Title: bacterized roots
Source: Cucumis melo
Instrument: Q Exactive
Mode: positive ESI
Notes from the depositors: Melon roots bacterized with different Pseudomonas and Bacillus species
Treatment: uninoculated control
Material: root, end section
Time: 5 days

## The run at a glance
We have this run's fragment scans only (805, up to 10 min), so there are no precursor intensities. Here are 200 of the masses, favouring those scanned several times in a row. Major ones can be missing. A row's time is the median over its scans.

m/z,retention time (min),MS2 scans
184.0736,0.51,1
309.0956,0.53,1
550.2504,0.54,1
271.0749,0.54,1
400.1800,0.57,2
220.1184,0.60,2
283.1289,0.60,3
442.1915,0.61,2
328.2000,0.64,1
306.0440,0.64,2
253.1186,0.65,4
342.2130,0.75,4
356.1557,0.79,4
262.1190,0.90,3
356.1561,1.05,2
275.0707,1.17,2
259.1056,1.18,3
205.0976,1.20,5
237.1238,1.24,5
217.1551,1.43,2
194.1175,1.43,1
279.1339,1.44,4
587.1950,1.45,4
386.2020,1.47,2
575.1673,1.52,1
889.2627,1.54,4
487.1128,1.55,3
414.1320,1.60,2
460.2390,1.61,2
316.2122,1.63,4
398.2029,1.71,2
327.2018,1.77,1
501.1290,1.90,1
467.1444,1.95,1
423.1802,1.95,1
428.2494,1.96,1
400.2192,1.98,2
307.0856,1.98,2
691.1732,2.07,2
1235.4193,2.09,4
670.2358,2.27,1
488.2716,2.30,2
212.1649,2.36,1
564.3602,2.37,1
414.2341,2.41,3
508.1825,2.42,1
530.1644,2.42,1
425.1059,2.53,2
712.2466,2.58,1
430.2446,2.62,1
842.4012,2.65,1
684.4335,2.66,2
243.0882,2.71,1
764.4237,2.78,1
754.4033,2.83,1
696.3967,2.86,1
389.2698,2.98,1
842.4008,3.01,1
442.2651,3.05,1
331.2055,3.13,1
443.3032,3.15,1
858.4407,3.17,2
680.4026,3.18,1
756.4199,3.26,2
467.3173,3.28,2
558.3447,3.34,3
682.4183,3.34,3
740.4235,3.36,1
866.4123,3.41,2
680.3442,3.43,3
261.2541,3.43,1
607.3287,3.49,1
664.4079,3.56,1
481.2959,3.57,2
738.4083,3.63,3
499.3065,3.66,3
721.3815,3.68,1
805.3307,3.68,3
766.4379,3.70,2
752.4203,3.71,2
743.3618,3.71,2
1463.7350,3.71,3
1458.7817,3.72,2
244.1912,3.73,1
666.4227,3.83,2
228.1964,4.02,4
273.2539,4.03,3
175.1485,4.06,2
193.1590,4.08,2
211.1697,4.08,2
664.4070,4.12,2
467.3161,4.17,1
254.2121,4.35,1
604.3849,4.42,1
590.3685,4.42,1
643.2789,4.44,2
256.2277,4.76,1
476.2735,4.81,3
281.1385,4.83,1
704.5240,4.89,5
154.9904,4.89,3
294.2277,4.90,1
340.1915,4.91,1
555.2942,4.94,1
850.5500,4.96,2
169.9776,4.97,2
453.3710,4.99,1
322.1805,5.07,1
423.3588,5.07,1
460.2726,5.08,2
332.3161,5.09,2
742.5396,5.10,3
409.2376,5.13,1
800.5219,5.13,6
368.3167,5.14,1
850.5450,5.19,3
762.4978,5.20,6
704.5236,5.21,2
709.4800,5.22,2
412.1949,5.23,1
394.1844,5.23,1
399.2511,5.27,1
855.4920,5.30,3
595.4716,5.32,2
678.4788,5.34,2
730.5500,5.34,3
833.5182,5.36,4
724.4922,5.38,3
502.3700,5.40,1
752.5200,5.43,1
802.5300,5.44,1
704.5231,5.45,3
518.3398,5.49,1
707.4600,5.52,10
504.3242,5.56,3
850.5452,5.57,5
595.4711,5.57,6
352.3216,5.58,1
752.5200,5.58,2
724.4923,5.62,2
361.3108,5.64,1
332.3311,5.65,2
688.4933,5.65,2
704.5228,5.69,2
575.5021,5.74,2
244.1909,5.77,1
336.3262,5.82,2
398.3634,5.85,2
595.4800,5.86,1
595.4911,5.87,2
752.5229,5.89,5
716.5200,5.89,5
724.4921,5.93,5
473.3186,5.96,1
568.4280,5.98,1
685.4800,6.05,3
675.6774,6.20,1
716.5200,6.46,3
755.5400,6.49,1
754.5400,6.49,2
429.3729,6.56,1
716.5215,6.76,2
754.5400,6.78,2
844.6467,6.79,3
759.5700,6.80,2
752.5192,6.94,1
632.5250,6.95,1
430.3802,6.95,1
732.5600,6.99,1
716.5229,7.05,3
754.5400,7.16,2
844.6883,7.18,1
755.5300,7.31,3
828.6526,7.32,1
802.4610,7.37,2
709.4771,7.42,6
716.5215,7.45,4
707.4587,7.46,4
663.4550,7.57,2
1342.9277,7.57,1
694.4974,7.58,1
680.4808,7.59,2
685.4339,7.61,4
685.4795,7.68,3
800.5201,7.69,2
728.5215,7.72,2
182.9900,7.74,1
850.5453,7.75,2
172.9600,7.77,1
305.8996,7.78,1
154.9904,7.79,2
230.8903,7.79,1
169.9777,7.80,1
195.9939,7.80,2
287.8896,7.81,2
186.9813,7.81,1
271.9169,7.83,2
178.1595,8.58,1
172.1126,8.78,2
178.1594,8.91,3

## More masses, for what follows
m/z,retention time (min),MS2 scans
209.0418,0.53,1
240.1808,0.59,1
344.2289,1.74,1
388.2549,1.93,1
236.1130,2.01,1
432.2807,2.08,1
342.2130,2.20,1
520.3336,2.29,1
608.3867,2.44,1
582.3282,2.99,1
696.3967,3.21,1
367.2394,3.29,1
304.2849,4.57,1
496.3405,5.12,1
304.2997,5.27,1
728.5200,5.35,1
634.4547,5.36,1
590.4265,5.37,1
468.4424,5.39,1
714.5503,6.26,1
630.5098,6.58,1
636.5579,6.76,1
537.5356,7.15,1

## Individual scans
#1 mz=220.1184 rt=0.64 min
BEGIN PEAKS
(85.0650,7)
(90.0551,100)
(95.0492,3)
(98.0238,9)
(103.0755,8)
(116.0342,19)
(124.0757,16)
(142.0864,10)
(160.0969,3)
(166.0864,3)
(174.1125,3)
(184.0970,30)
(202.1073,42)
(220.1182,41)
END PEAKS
The precursor loses H2O (water) to 202.1073. C9H17NO5, seen as [M+H]+. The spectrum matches pantothenic acid, CC(C)(CO)C(O)C(=O)NCCC(=O)O (MSI level 2). Regioisomers cannot be ruled out by MS2.

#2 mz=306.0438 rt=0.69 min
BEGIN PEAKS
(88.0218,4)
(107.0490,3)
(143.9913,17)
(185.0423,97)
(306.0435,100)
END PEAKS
Losses from the precursor: C6H10O5 to 143.9913. Likely CN(C)C(=S)SC1OC(CO)C(O)C(O)C1O (C9H17NO5S2, [M+Na]+). (p = 0.75).
Structure candidates for C9H17NO5S2 [M+Na]+, most likely first: CN(C)C(=S)SC1OC(CO)C(O)C(O)C1O, p=0.75; none of these, p=0.25

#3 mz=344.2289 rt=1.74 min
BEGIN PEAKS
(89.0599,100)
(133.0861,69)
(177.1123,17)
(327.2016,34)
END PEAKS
Fragment formulas: 327.2016 C14H31O8+, 177.1123 C8H17O4+, 133.0861 C6H13O3+, 89.0599 C4H9O2+. Best structure, with high confidence: heptaethylene glycol, OCCOCCOCCOCCOCCOCCOCCO (C14H30O8, [M+NH4]+). (p = 0.96).
Structure candidates for C14H30O8 [M+NH4]+, most likely first: heptaethylene glycol, OCCOCCOCCOCCOCCOCCOCCO, p=0.96; none of these, p=0.04

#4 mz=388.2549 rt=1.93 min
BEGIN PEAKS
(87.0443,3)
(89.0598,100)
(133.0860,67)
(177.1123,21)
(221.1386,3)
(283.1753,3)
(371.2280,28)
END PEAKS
Best structure, with high confidence: Octaethylene glycol, OCCOCCOCCOCCOCCOCCOCCOCCO (C16H34O9, [M+NH4]+). (p = 0.91).
Structure candidates for C16H34O9 [M+NH4]+, most likely first: Octaethylene glycol, OCCOCCOCCOCCOCCOCCOCCOCCO, p=0.91; none of these, p=0.09

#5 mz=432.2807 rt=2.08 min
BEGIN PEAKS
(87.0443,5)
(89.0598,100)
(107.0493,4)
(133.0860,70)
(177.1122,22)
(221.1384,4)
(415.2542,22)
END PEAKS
Losses from the precursor: NH3 to 415.2542. Likely Nonaethylene glycol, OCCOCCOCCOCCOCCOCCOCCOCCOCCO (C18H38O10, [M+NH4]+). (p = 0.88). Class: Organooxygen compounds.
Structure candidates for C18H38O10 [M+NH4]+, most likely first: Nonaethylene glycol, OCCOCCOCCOCCOCCOCCOCCOCCOCCO, p=0.88; none of these, p=0.12

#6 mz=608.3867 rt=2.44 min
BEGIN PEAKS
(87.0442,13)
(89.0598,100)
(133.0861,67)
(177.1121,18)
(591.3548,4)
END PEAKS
Fragments: 177.1121 C8H17O4+, 133.0861 C6H13O3+, 89.0598 C4H9O2+. Tentative: HO-PEG13-OH (C26H54O14, [M+NH4]+), OCCOCCOCCOCCOCCOCCOCCOCCOCCOCCOCCOCCOCCO, or a close isomer.

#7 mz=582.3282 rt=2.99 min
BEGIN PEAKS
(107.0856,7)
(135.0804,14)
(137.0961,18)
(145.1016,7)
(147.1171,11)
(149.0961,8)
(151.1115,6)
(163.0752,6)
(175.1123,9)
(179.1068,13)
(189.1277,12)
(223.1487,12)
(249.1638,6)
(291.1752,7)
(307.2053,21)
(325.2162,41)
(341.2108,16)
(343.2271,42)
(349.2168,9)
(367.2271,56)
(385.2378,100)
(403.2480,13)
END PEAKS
[M+NH4]+ of C30H44O10; a weak lead is CC(=O)C1C(O)CC2(C)C3CC=C4C(CC(OC5OC(CO)C(O)C(O)C5O)C(=O)C4(C)C)C3(C)C(=O)CC12C or something close to it. (p = 0.51). Class: Steroids and steroid derivatives.
Structure candidates for C30H44O10 [M+NH4]+, most likely first: CC(=O)C1C(O)CC2(C)C3CC=C4C(CC(OC5OC(CO)C(O)C(O)C5O)C(=O)C4(C)C)C3(C)C(=O)CC12C, p=0.39; none of these, p=0.61

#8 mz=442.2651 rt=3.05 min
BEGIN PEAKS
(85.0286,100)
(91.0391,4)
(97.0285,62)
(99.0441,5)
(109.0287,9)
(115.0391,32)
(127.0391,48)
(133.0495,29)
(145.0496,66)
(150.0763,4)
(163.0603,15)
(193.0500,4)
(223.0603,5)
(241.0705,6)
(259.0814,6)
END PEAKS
[M+NH4]+, C19H36O10, CCCCCCCCOC1OC(COC2OCC(O)C(O)C2O)C(O)C(O)C1O, 2-octoxy-6-[[(2S,3R,4S,5R)-3,4,5-trihydroxyoxan-2-yl]oxymethyl]oxane-3,4,5-triol [level 2] Regioisomers cannot be ruled out by MS2.

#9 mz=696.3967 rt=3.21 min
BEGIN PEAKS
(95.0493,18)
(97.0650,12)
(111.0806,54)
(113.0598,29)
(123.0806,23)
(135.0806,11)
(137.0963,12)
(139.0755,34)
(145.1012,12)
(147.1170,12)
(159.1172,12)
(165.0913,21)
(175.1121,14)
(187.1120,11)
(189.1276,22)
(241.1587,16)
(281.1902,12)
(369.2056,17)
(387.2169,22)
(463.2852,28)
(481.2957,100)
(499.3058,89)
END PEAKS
Assigned ions: 499.3058 C30H43O6+, 139.0755 C8H11O2+, 111.0806 C7H11O+. C36H54O12, [M+NH4]+: arvenin III or an isomer (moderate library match). CC(C)(O)C=CC(=O)C(C)(O)C1C(O)CC2(C)C3CC=C4C(CC(OC5OC(CO)C(O)C(O)C5O)C(=O)C4(C)C)C3(C)C(=O)CC12C

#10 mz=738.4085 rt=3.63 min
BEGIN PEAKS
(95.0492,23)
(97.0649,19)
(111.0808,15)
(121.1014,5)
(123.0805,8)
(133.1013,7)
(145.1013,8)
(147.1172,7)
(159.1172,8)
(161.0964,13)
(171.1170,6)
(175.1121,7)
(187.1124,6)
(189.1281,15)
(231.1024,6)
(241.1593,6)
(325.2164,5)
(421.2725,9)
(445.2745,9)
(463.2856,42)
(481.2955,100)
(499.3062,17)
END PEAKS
Formula C38H56O13, ion [M+NH4]+. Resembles Cucurbitacin B 2-O-beta-D-glucoside (CC(=O)OC(C)(C)C=CC(=O)C(C)(O)C1C(O)CC2(C)C3CC=C4C(CC(OC5OC(CO)C(O)C(O)C5O)C(=O)C4(C)C)C3(C)C(=O)CC12C) but not peak for peak; possibly an isomer.

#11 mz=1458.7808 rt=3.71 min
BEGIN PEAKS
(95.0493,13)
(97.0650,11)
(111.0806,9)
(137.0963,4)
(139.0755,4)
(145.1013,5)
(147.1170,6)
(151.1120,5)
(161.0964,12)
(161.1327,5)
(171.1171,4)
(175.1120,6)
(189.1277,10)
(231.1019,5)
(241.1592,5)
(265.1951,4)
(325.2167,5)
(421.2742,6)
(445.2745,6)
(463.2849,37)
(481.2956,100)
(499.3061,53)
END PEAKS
[2M+NH4]+ of C38H56O13; a weak lead is Cucurbitacin B 2-O-beta-D-glucoside, CC(=O)OC(C)(C)C=CC(=O)C(C)(O)C1C(O)CC2(C)C3CC=C4C(CC(OC5OC(CO)C(O)C(O)C5O)C(=O)C4(C)C)C3(C)C(=O)CC12C or something close to it. (p = 0.69) Class: Steroids and steroid derivatives. This ion alone may not settle the call.

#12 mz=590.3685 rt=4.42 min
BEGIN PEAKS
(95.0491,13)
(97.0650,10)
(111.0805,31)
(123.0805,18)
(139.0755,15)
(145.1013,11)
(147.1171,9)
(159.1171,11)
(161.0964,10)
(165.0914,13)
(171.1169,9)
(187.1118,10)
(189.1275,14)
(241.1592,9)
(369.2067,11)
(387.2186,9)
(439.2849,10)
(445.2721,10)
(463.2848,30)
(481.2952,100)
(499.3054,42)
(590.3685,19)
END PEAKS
Losses from the precursor: C3H9NO2 to 499.3054. Tentatively CCC(=O)OC(C)(C)C=CC(=O)C(C)(O)C1C(O)CC2(C)C3CC=C4C(CC(O)C(=O)C4(C)C)C3(C)C(=O)CC12C (C33H48O8, [M+NH4]+). (p = 0.62).
Structure candidates for C33H48O8 [M+NH4]+, most likely first: CCC(=O)OC(C)(C)C=CC(=O)C(C)(O)C1C(O)CC2(C)C3CC=C4C(CC(O)C(=O)C4(C)C)C3(C)C(=O)CC12C, p=0.62; none of these, p=0.38

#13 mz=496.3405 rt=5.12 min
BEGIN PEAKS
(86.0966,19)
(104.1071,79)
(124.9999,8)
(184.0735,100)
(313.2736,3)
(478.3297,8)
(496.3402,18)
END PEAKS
Assigned ions: 184.0735 C5H15NO4P+, 104.1071 C5H14NO+, 86.0966 C5H12N+. Fragments are those of a lysophosphatidylcholine. Mass fits LPC 16:0, C24H50NO7P, as [M+H]+.

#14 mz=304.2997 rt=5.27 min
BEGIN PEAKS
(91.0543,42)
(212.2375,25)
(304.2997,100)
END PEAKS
Peaks explained: 212.2375 C14H30N+, 91.0543 C7H7+. [M]+ of C21H38N: Benzododecinium, CCCCCCCCCCCC[N+](C)(C)Cc1ccccc1, or an isomer much like it. (p = 0.97)

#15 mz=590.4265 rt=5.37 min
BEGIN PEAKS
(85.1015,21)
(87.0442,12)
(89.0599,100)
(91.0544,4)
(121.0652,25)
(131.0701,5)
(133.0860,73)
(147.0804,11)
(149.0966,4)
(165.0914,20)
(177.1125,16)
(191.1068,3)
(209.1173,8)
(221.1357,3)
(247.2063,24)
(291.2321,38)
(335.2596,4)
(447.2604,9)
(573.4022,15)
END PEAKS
Assigned product ions: 291.2321 C19H31O2+, 247.2063 C17H27O+, 121.0652 C8H9O+, 85.1015 C6H13+. [M+NH4]+ of C31H56O9; a weak lead is CCCCCCCCCc1ccc(OCCOCCOCCOCCOCCOCCOCCOCCO)cc1 or something close to it. (p = 0.52).
Structure candidates for C31H56O9 [M+NH4]+, most likely first: CCCCCCCCCc1ccc(OCCOCCOCCOCCOCCOCCOCCOCCO)cc1, p=0.30; CCCCCCC(C)(C)c1ccc(OCCOCCOCCOCCOCCOCCOCCOCCO)cc1, p=0.20; none of these, p=0.50

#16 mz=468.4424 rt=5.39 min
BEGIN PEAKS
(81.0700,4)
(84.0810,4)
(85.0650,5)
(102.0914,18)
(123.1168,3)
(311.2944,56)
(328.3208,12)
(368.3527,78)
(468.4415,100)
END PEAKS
Fragments: 368.3527 C23H46NO2+, 328.3208 C20H42NO2+, 311.2944 C20H39O2+, 102.0914 C5H12NO+, 85.0650 C5H9O+, 84.0810 C5H10N+. Likely CCCCCCCCCCCCCCCCCC(=O)OCCN1C(C)(C)CC(O)CC1(C)C or a close isomer (C29H57NO3, [M+H]+). (p = 0.71) Class: Fatty Acyls.

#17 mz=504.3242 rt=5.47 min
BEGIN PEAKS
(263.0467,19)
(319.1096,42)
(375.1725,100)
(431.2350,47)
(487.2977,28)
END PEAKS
Losses from the precursor: NH3 to 487.2977. Tentatively CC(C)(C)c1cc2c(c(C(C)(C)C)c1)OP(=O)(O)Oc1c(cc(C(C)(C)C)cc1C(C)(C)C)C2 (C29H43O4P, [M+NH4]+). (p = 0.63).
Structure candidates for C29H43O4P [M+NH4]+, most likely first: CC(C)(C)c1cc2c(c(C(C)(C)C)c1)OP(=O)(O)Oc1c(cc(C(C)(C)C)cc1C(C)(C)C)C2, p=0.63; none of these, p=0.37

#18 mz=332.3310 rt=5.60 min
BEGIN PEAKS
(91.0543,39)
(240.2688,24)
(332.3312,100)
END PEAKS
[M]+ of C23H42N; a weak lead is Benzyl-dimethyl-tetradecylammonium, CCCCCCCCCCCCCC[N+](C)(C)Cc1ccccc1 or something close to it. (p = 0.63)

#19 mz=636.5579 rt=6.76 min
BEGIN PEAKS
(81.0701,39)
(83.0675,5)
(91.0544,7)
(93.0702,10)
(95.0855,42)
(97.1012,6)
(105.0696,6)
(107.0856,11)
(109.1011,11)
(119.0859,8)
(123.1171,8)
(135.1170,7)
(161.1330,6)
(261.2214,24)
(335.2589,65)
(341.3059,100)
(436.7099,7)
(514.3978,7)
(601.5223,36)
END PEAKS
Lipid: DG 18:0_18:3 (C39H70O5, [M+NH4]+).

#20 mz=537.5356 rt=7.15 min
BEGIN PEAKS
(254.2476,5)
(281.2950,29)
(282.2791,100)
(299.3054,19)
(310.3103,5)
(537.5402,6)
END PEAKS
Likely N-[2-(hexadecanoylamino)ethyl]hexadecanamide, CCCCCCCCCCCCCCCC(=O)NCCNC(=O)CCCCCCCCCCCCCCC or a close isomer (C34H68N2O2, [M+H]+). (p = 0.72)

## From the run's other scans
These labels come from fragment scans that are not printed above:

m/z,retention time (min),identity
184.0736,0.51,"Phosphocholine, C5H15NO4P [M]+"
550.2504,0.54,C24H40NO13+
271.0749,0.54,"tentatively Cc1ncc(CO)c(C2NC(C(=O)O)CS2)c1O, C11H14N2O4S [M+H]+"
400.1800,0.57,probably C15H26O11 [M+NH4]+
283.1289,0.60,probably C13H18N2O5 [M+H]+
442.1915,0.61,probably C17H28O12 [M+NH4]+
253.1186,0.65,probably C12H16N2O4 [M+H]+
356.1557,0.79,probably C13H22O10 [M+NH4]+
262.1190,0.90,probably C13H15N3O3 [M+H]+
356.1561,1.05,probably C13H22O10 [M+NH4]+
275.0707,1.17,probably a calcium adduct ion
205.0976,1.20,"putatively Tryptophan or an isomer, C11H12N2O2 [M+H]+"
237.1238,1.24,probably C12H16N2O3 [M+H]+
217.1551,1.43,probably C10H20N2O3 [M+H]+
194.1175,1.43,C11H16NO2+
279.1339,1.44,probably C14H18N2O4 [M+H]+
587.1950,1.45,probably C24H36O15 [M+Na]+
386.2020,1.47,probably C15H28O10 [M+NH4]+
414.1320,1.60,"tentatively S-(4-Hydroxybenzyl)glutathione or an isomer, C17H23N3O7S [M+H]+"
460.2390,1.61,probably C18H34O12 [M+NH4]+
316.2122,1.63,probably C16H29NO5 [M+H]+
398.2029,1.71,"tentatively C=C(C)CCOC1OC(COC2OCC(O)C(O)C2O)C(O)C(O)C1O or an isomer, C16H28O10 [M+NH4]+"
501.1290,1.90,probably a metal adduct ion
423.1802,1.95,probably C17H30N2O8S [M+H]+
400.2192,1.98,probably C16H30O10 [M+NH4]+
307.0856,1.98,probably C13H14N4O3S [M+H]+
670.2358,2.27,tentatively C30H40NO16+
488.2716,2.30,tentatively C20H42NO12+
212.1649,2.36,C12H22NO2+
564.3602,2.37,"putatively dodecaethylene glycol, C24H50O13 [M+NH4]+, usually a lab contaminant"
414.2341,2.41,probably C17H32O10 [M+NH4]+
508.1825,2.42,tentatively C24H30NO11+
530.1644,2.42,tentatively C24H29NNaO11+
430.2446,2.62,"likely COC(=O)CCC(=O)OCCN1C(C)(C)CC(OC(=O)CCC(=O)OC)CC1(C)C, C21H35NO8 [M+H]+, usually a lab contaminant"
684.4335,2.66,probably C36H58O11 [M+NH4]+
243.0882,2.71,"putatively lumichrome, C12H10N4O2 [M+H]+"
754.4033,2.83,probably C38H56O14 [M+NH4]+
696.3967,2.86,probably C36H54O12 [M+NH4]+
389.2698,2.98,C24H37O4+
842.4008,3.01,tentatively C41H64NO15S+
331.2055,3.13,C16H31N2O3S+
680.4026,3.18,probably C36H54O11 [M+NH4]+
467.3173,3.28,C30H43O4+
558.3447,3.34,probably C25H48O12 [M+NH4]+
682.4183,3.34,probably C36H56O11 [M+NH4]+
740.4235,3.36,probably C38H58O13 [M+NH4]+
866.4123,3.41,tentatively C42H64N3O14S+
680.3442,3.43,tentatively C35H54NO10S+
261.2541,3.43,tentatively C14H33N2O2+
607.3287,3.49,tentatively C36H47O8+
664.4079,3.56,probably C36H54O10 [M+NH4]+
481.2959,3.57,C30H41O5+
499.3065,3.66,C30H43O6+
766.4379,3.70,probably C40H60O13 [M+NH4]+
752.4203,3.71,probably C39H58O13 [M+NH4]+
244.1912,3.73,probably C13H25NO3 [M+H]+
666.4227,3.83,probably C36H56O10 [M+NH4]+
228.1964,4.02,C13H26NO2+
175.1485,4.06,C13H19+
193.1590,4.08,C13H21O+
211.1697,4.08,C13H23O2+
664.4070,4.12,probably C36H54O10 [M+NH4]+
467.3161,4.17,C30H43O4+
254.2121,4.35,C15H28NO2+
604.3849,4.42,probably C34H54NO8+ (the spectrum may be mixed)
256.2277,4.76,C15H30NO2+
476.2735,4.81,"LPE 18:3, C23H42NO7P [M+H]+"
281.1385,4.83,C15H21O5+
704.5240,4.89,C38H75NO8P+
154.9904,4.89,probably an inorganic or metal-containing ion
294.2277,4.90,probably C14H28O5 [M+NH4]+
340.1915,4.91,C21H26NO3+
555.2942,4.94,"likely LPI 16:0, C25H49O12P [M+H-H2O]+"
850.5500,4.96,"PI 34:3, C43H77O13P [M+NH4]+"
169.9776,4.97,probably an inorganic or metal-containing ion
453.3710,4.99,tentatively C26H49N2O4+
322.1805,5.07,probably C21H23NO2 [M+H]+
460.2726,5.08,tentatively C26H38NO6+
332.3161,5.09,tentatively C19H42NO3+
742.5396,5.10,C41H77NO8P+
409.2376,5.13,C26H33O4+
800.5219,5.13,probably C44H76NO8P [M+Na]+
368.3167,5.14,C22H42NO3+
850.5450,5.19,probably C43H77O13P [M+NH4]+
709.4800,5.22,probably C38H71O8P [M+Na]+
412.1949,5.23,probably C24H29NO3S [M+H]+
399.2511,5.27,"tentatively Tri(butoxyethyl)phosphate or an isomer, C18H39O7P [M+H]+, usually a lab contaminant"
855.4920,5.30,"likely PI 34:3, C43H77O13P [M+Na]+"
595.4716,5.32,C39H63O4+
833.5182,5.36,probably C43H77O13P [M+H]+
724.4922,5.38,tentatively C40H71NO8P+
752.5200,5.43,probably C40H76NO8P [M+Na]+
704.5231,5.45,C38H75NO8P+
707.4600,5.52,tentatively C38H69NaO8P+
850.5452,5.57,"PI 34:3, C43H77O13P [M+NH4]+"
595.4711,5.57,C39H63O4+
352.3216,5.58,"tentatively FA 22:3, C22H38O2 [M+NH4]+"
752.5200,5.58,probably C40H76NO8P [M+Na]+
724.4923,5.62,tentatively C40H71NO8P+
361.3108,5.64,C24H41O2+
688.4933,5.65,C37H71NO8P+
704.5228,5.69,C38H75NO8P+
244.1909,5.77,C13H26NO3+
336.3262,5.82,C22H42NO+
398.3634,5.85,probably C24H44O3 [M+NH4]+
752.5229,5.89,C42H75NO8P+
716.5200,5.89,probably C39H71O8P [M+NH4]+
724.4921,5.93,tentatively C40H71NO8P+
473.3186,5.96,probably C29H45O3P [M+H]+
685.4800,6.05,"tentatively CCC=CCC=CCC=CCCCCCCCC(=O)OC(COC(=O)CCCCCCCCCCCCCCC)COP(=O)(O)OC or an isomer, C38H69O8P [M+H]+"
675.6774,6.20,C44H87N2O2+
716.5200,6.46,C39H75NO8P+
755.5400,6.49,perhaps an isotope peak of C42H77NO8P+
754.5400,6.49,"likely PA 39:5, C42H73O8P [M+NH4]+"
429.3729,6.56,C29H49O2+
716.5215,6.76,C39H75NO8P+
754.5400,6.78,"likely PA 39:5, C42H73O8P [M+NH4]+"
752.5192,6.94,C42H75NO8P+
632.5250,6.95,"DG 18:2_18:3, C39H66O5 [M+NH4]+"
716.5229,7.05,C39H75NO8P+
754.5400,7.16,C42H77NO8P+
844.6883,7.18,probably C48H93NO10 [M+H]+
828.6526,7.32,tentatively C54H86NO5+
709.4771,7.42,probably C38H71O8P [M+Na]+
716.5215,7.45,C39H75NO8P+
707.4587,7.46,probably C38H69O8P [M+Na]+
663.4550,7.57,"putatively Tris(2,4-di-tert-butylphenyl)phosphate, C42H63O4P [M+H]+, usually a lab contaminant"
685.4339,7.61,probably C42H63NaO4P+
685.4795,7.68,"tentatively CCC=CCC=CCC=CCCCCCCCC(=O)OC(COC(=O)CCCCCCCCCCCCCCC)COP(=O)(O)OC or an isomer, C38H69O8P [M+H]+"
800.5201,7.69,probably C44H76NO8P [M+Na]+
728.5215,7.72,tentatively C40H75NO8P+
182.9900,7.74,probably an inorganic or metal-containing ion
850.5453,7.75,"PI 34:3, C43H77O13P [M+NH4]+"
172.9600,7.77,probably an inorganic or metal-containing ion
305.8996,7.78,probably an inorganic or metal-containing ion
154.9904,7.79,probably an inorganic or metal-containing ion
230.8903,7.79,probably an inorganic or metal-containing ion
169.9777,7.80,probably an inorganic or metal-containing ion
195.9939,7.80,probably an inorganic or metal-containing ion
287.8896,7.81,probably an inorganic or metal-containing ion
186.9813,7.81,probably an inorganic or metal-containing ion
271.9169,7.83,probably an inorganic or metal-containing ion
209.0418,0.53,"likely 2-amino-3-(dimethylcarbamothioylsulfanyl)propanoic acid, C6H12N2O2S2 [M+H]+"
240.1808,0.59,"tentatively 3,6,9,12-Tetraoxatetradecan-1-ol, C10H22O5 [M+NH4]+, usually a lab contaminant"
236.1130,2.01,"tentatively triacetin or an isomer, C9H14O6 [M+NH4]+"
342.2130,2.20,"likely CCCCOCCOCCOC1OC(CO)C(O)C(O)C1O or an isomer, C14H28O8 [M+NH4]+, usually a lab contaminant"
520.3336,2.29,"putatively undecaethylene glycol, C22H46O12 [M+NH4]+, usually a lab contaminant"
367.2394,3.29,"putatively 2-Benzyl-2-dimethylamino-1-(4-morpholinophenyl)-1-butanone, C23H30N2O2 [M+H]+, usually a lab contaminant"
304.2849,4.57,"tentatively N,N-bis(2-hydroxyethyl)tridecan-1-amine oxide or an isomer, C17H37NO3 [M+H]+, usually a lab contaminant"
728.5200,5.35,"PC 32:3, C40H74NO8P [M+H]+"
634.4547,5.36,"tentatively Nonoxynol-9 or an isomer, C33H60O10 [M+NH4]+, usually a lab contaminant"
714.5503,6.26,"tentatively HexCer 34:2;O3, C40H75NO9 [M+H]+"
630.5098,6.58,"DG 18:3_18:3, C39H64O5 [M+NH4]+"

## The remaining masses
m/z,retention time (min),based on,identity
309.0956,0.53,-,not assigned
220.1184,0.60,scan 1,"putatively pantothenic acid, C9H17NO5 [M+H]+"
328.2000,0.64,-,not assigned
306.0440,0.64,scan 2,"likely CN(C)C(=S)SC1OC(CO)C(O)C(O)C1O, C9H17NO5S2 [M+Na]+"
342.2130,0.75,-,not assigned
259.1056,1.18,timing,probably [M+Na]+ of the molecule that gives 237.1238 (C12H16N2O3)
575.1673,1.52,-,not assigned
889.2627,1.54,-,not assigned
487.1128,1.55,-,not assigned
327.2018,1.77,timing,"probably [M+H]+ of the molecule that gives 344.2289 (heptaethylene glycol), usually a lab contaminant"
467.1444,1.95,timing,probably [M+2Na-H]+ of the molecule that gives 423.1802 (C17H30N2O8S)
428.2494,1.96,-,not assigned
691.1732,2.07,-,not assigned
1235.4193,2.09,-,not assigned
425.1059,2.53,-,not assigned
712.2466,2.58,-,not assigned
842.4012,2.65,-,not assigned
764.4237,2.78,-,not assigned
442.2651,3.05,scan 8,"putatively 2-octoxy-6-[[(2S,3R,4S,5R)-3,4,5-trihydroxyoxan-2-yl]oxymethyl]oxane-3,4,5-triol or an isomer, C19H36O10 [M+NH4]+"
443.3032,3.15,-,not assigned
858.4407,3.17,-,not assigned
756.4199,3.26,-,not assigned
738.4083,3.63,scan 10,"tentatively Cucurbitacin B 2-O-beta-D-glucoside or an isomer, C38H56O13 [M+NH4]+"
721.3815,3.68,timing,probably [M+H]+ of the molecule that gives 738.4083 (tentatively Cucurbitacin B 2-O-beta-D-glucoside or an isomer)
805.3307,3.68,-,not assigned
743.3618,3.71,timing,probably [M+Na]+ of the molecule that gives 738.4083 (tentatively Cucurbitacin B 2-O-beta-D-glucoside or an isomer)
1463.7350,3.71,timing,probably [2M+Na]+ of the molecule that gives 1458.7817 (tentatively Cucurbitacin B 2-O-beta-D-glucoside or an isomer)
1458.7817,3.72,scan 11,"tentatively Cucurbitacin B 2-O-beta-D-glucoside or an isomer, C38H56O13 [2M+NH4]+"
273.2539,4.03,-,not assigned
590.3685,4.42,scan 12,"tentatively CCC(=O)OC(C)(C)C=CC(=O)C(C)(O)C1C(O)CC2(C)C3CC=C4C(CC(O)C(=O)C4(C)C)C3(C)C(=O)CC12C, C33H48O8 [M+NH4]+"
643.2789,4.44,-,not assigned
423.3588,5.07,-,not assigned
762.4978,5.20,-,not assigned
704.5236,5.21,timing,probably [M+NH4]+ of the molecule that gives 709.4800 (C38H71O8P)
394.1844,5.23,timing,probably [M+H-H2O]+ of the molecule that gives 412.1949 (C24H29NO3S)
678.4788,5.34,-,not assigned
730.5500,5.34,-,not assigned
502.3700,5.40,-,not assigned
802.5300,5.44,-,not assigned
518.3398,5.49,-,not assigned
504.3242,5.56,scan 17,"tentatively CC(C)(C)c1cc2c(c(C(C)(C)C)c1)OP(=O)(O)Oc1c(cc(C(C)(C)C)cc1C(C)(C)C)C2, C29H43O4P [M+NH4]+, usually a lab contaminant"
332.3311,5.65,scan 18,"tentatively Benzyl-dimethyl-tetradecylammonium or an isomer, C23H42N [M]+, usually a lab contaminant"
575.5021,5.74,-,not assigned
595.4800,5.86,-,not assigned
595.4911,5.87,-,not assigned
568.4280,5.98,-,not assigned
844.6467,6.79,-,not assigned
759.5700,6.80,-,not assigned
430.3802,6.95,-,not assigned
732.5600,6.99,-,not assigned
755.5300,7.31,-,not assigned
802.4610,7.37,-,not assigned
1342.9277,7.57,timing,"probably [2M+NH4]+ of the molecule that gives 663.4550 (putatively Tris(2,4-di-tert-butylphenyl)phosphate), usually a lab contaminant"
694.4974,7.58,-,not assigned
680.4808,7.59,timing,"probably [M+NH4]+ of the molecule that gives 663.4550 (putatively Tris(2,4-di-tert-butylphenyl)phosphate), usually a lab contaminant"
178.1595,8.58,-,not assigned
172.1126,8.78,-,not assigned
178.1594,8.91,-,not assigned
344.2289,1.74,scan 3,"heptaethylene glycol, C14H30O8 [M+NH4]+, usually a lab contaminant"
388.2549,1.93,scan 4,"Octaethylene glycol, C16H34O9 [M+NH4]+, usually a lab contaminant"
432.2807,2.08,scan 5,"likely Nonaethylene glycol, C18H38O10 [M+NH4]+, usually a lab contaminant"
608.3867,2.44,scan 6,"tentatively HO-PEG13-OH or an isomer, C26H54O14 [M+NH4]+, usually a lab contaminant"
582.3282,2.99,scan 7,"tentatively CC(=O)C1C(O)CC2(C)C3CC=C4C(CC(OC5OC(CO)C(O)C(O)C5O)C(=O)C4(C)C)C3(C)C(=O)CC12C or an isomer, C30H44O10 [M+NH4]+"
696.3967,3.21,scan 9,"tentatively arvenin III or an isomer, C36H54O12 [M+NH4]+"
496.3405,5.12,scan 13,"LPC 16:0, C24H50NO7P [M+H]+"
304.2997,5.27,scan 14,"Benzododecinium or an isomer, C21H38N [M]+, usually a lab contaminant"
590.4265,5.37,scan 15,"tentatively CCCCCCCCCc1ccc(OCCOCCOCCOCCOCCOCCOCCOCCO)cc1 or an isomer, C31H56O9 [M+NH4]+, usually a lab contaminant"
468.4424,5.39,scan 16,"likely CCCCCCCCCCCCCCCCCC(=O)OCCN1C(C)(C)CC(O)CC1(C)C or an isomer, C29H57NO3 [M+H]+, usually a lab contaminant"
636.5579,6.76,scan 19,"DG 18:0_18:3, C39H70O5 [M+NH4]+"
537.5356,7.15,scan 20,"likely N-[2-(hexadecanoylamino)ethyl]hexadecanamide or an isomer, C34H68N2O2 [M+H]+, usually a lab contaminant"

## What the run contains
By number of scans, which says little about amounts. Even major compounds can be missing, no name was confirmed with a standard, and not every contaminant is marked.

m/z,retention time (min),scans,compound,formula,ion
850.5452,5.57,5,PI 34:3,C43H77O13P,[M+NH4]+
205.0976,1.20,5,putatively Tryptophan or an isomer,C11H12N2O2,[M+H]+
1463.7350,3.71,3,tentatively Cucurbitacin B 2-O-beta-D-glucoside or an isomer,C38H56O13,probably [2M+Na]+
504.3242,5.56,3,"tentatively CC(C)(C)c1cc2c(c(C(C)(C)C)c1)OP(=O)(O)Oc1c(cc(C(C)(C)C)cc1C(C)(C)C)C2, usually a lab contaminant",C29H43O4P,[M+NH4]+
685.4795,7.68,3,tentatively CCC=CCC=CCC=CCCCCCCCC(=O)OC(COC(=O)CCCCCCCCCCCCCCC)COP(=O)(O)OC or an isomer,C38H69O8P,[M+H]+
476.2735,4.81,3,LPE 18:3,C23H42NO7P,[M+H]+
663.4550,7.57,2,"putatively Tris(2,4-di-tert-butylphenyl)phosphate, usually a lab contaminant",C42H63O4P,[M+H]+
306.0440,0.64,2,likely CN(C)C(=S)SC1OC(CO)C(O)C(O)C1O,C9H17NO5S2,[M+Na]+
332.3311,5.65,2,"tentatively Benzyl-dimethyl-tetradecylammonium or an isomer, usually a lab contaminant",C23H42N,[M]+
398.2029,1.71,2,tentatively C=C(C)CCOC1OC(COC2OCC(O)C(O)C2O)C(O)C(O)C1O or an isomer,C16H28O10,[M+NH4]+
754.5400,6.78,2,likely PA 39:5,C42H73O8P,[M+NH4]+
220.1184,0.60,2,putatively pantothenic acid,C9H17NO5,[M+H]+
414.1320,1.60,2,tentatively S-(4-Hydroxybenzyl)glutathione or an isomer,C17H23N3O7S,[M+H]+
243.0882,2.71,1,putatively lumichrome,C12H10N4O2,[M+H]+
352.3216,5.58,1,tentatively FA 22:3,C22H38O2,[M+NH4]+
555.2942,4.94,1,likely LPI 16:0,C25H49O12P,[M+H-H2O]+
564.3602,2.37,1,"putatively dodecaethylene glycol, usually a lab contaminant",C24H50O13,[M+NH4]+
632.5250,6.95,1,DG 18:2_18:3,C39H66O5,[M+NH4]+
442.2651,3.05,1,"putatively 2-octoxy-6-[[(2S,3R,4S,5R)-3,4,5-trihydroxyoxan-2-yl]oxymethyl]oxane-3,4,5-triol or an isomer",C19H36O10,[M+NH4]+
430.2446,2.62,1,"likely COC(=O)CCC(=O)OCCN1C(C)(C)CC(OC(=O)CCC(=O)OC)CC1(C)C, usually a lab contaminant",C21H35NO8,[M+H]+
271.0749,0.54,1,tentatively Cc1ncc(CO)c(C2NC(C(=O)O)CS2)c1O,C11H14N2O4S,[M+H]+
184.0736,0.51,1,Phosphocholine,C5H15NO4P,[M]+
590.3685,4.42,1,tentatively CCC(=O)OC(C)(C)C=CC(=O)C(C)(O)C1C(O)CC2(C)C3CC=C4C(CC(O)C(=O)C4(C)C)C3(C)C(=O)CC12C,C33H48O8,[M+NH4]+
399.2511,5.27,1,"tentatively Tri(butoxyethyl)phosphate or an isomer, usually a lab contaminant",C18H39O7P,[M+H]+
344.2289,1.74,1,"heptaethylene glycol, usually a lab contaminant",C14H30O8,[M+NH4]+
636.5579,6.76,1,DG 18:0_18:3,C39H70O5,[M+NH4]+
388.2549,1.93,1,"Octaethylene glycol, usually a lab contaminant",C16H34O9,[M+NH4]+
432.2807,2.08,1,"likely Nonaethylene glycol, usually a lab contaminant",C18H38O10,[M+NH4]+
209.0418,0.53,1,likely 2-amino-3-(dimethylcarbamothioylsulfanyl)propanoic acid,C6H12N2O2S2,[M+H]+
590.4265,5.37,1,"tentatively CCCCCCCCCc1ccc(OCCOCCOCCOCCOCCOCCOCCOCCO)cc1 or an isomer, usually a lab contaminant",C31H56O9,[M+NH4]+
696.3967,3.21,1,tentatively arvenin III or an isomer,C36H54O12,[M+NH4]+
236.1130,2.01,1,tentatively triacetin or an isomer,C9H14O6,[M+NH4]+
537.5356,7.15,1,"likely N-[2-(hexadecanoylamino)ethyl]hexadecanamide or an isomer, usually a lab contaminant",C34H68N2O2,[M+H]+
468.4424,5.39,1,"likely CCCCCCCCCCCCCCCCCC(=O)OCCN1C(C)(C)CC(O)CC1(C)C or an isomer, usually a lab contaminant",C29H57NO3,[M+H]+
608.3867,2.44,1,"tentatively HO-PEG13-OH or an isomer, usually a lab contaminant",C26H54O14,[M+NH4]+
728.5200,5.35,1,PC 32:3,C40H74NO8P,[M+H]+
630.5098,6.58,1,DG 18:3_18:3,C39H64O5,[M+NH4]+
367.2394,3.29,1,"putatively 2-Benzyl-2-dimethylamino-1-(4-morpholinophenyl)-1-butanone, usually a lab contaminant",C23H30N2O2,[M+H]+
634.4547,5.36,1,"tentatively Nonoxynol-9 or an isomer, usually a lab contaminant",C33H60O10,[M+NH4]+
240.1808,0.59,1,"tentatively 3,6,9,12-Tetraoxatetradecan-1-ol, usually a lab contaminant",C10H22O5,[M+NH4]+
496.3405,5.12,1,LPC 16:0,C24H50NO7P,[M+H]+
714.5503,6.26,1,tentatively HexCer 34:2;O3,C40H75NO9,[M+H]+
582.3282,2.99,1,tentatively CC(=O)C1C(O)CC2(C)C3CC=C4C(CC(OC5OC(CO)C(O)C(O)C5O)C(=O)C4(C)C)C3(C)C(=O)CC12C or an isomer,C30H44O10,[M+NH4]+
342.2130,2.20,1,"likely CCCCOCCOCCOC1OC(CO)C(O)C(O)C1O or an isomer, usually a lab contaminant",C14H28O8,[M+NH4]+
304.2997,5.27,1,"Benzododecinium or an isomer, usually a lab contaminant",C21H38N,[M]+
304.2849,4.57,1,"tentatively N,N-bis(2-hydroxyethyl)tridecan-1-amine oxide or an isomer, usually a lab contaminant",C17H37NO3,[M+H]+
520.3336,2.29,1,"putatively undecaethylene glycol, usually a lab contaminant",C22H46O12,[M+NH4]+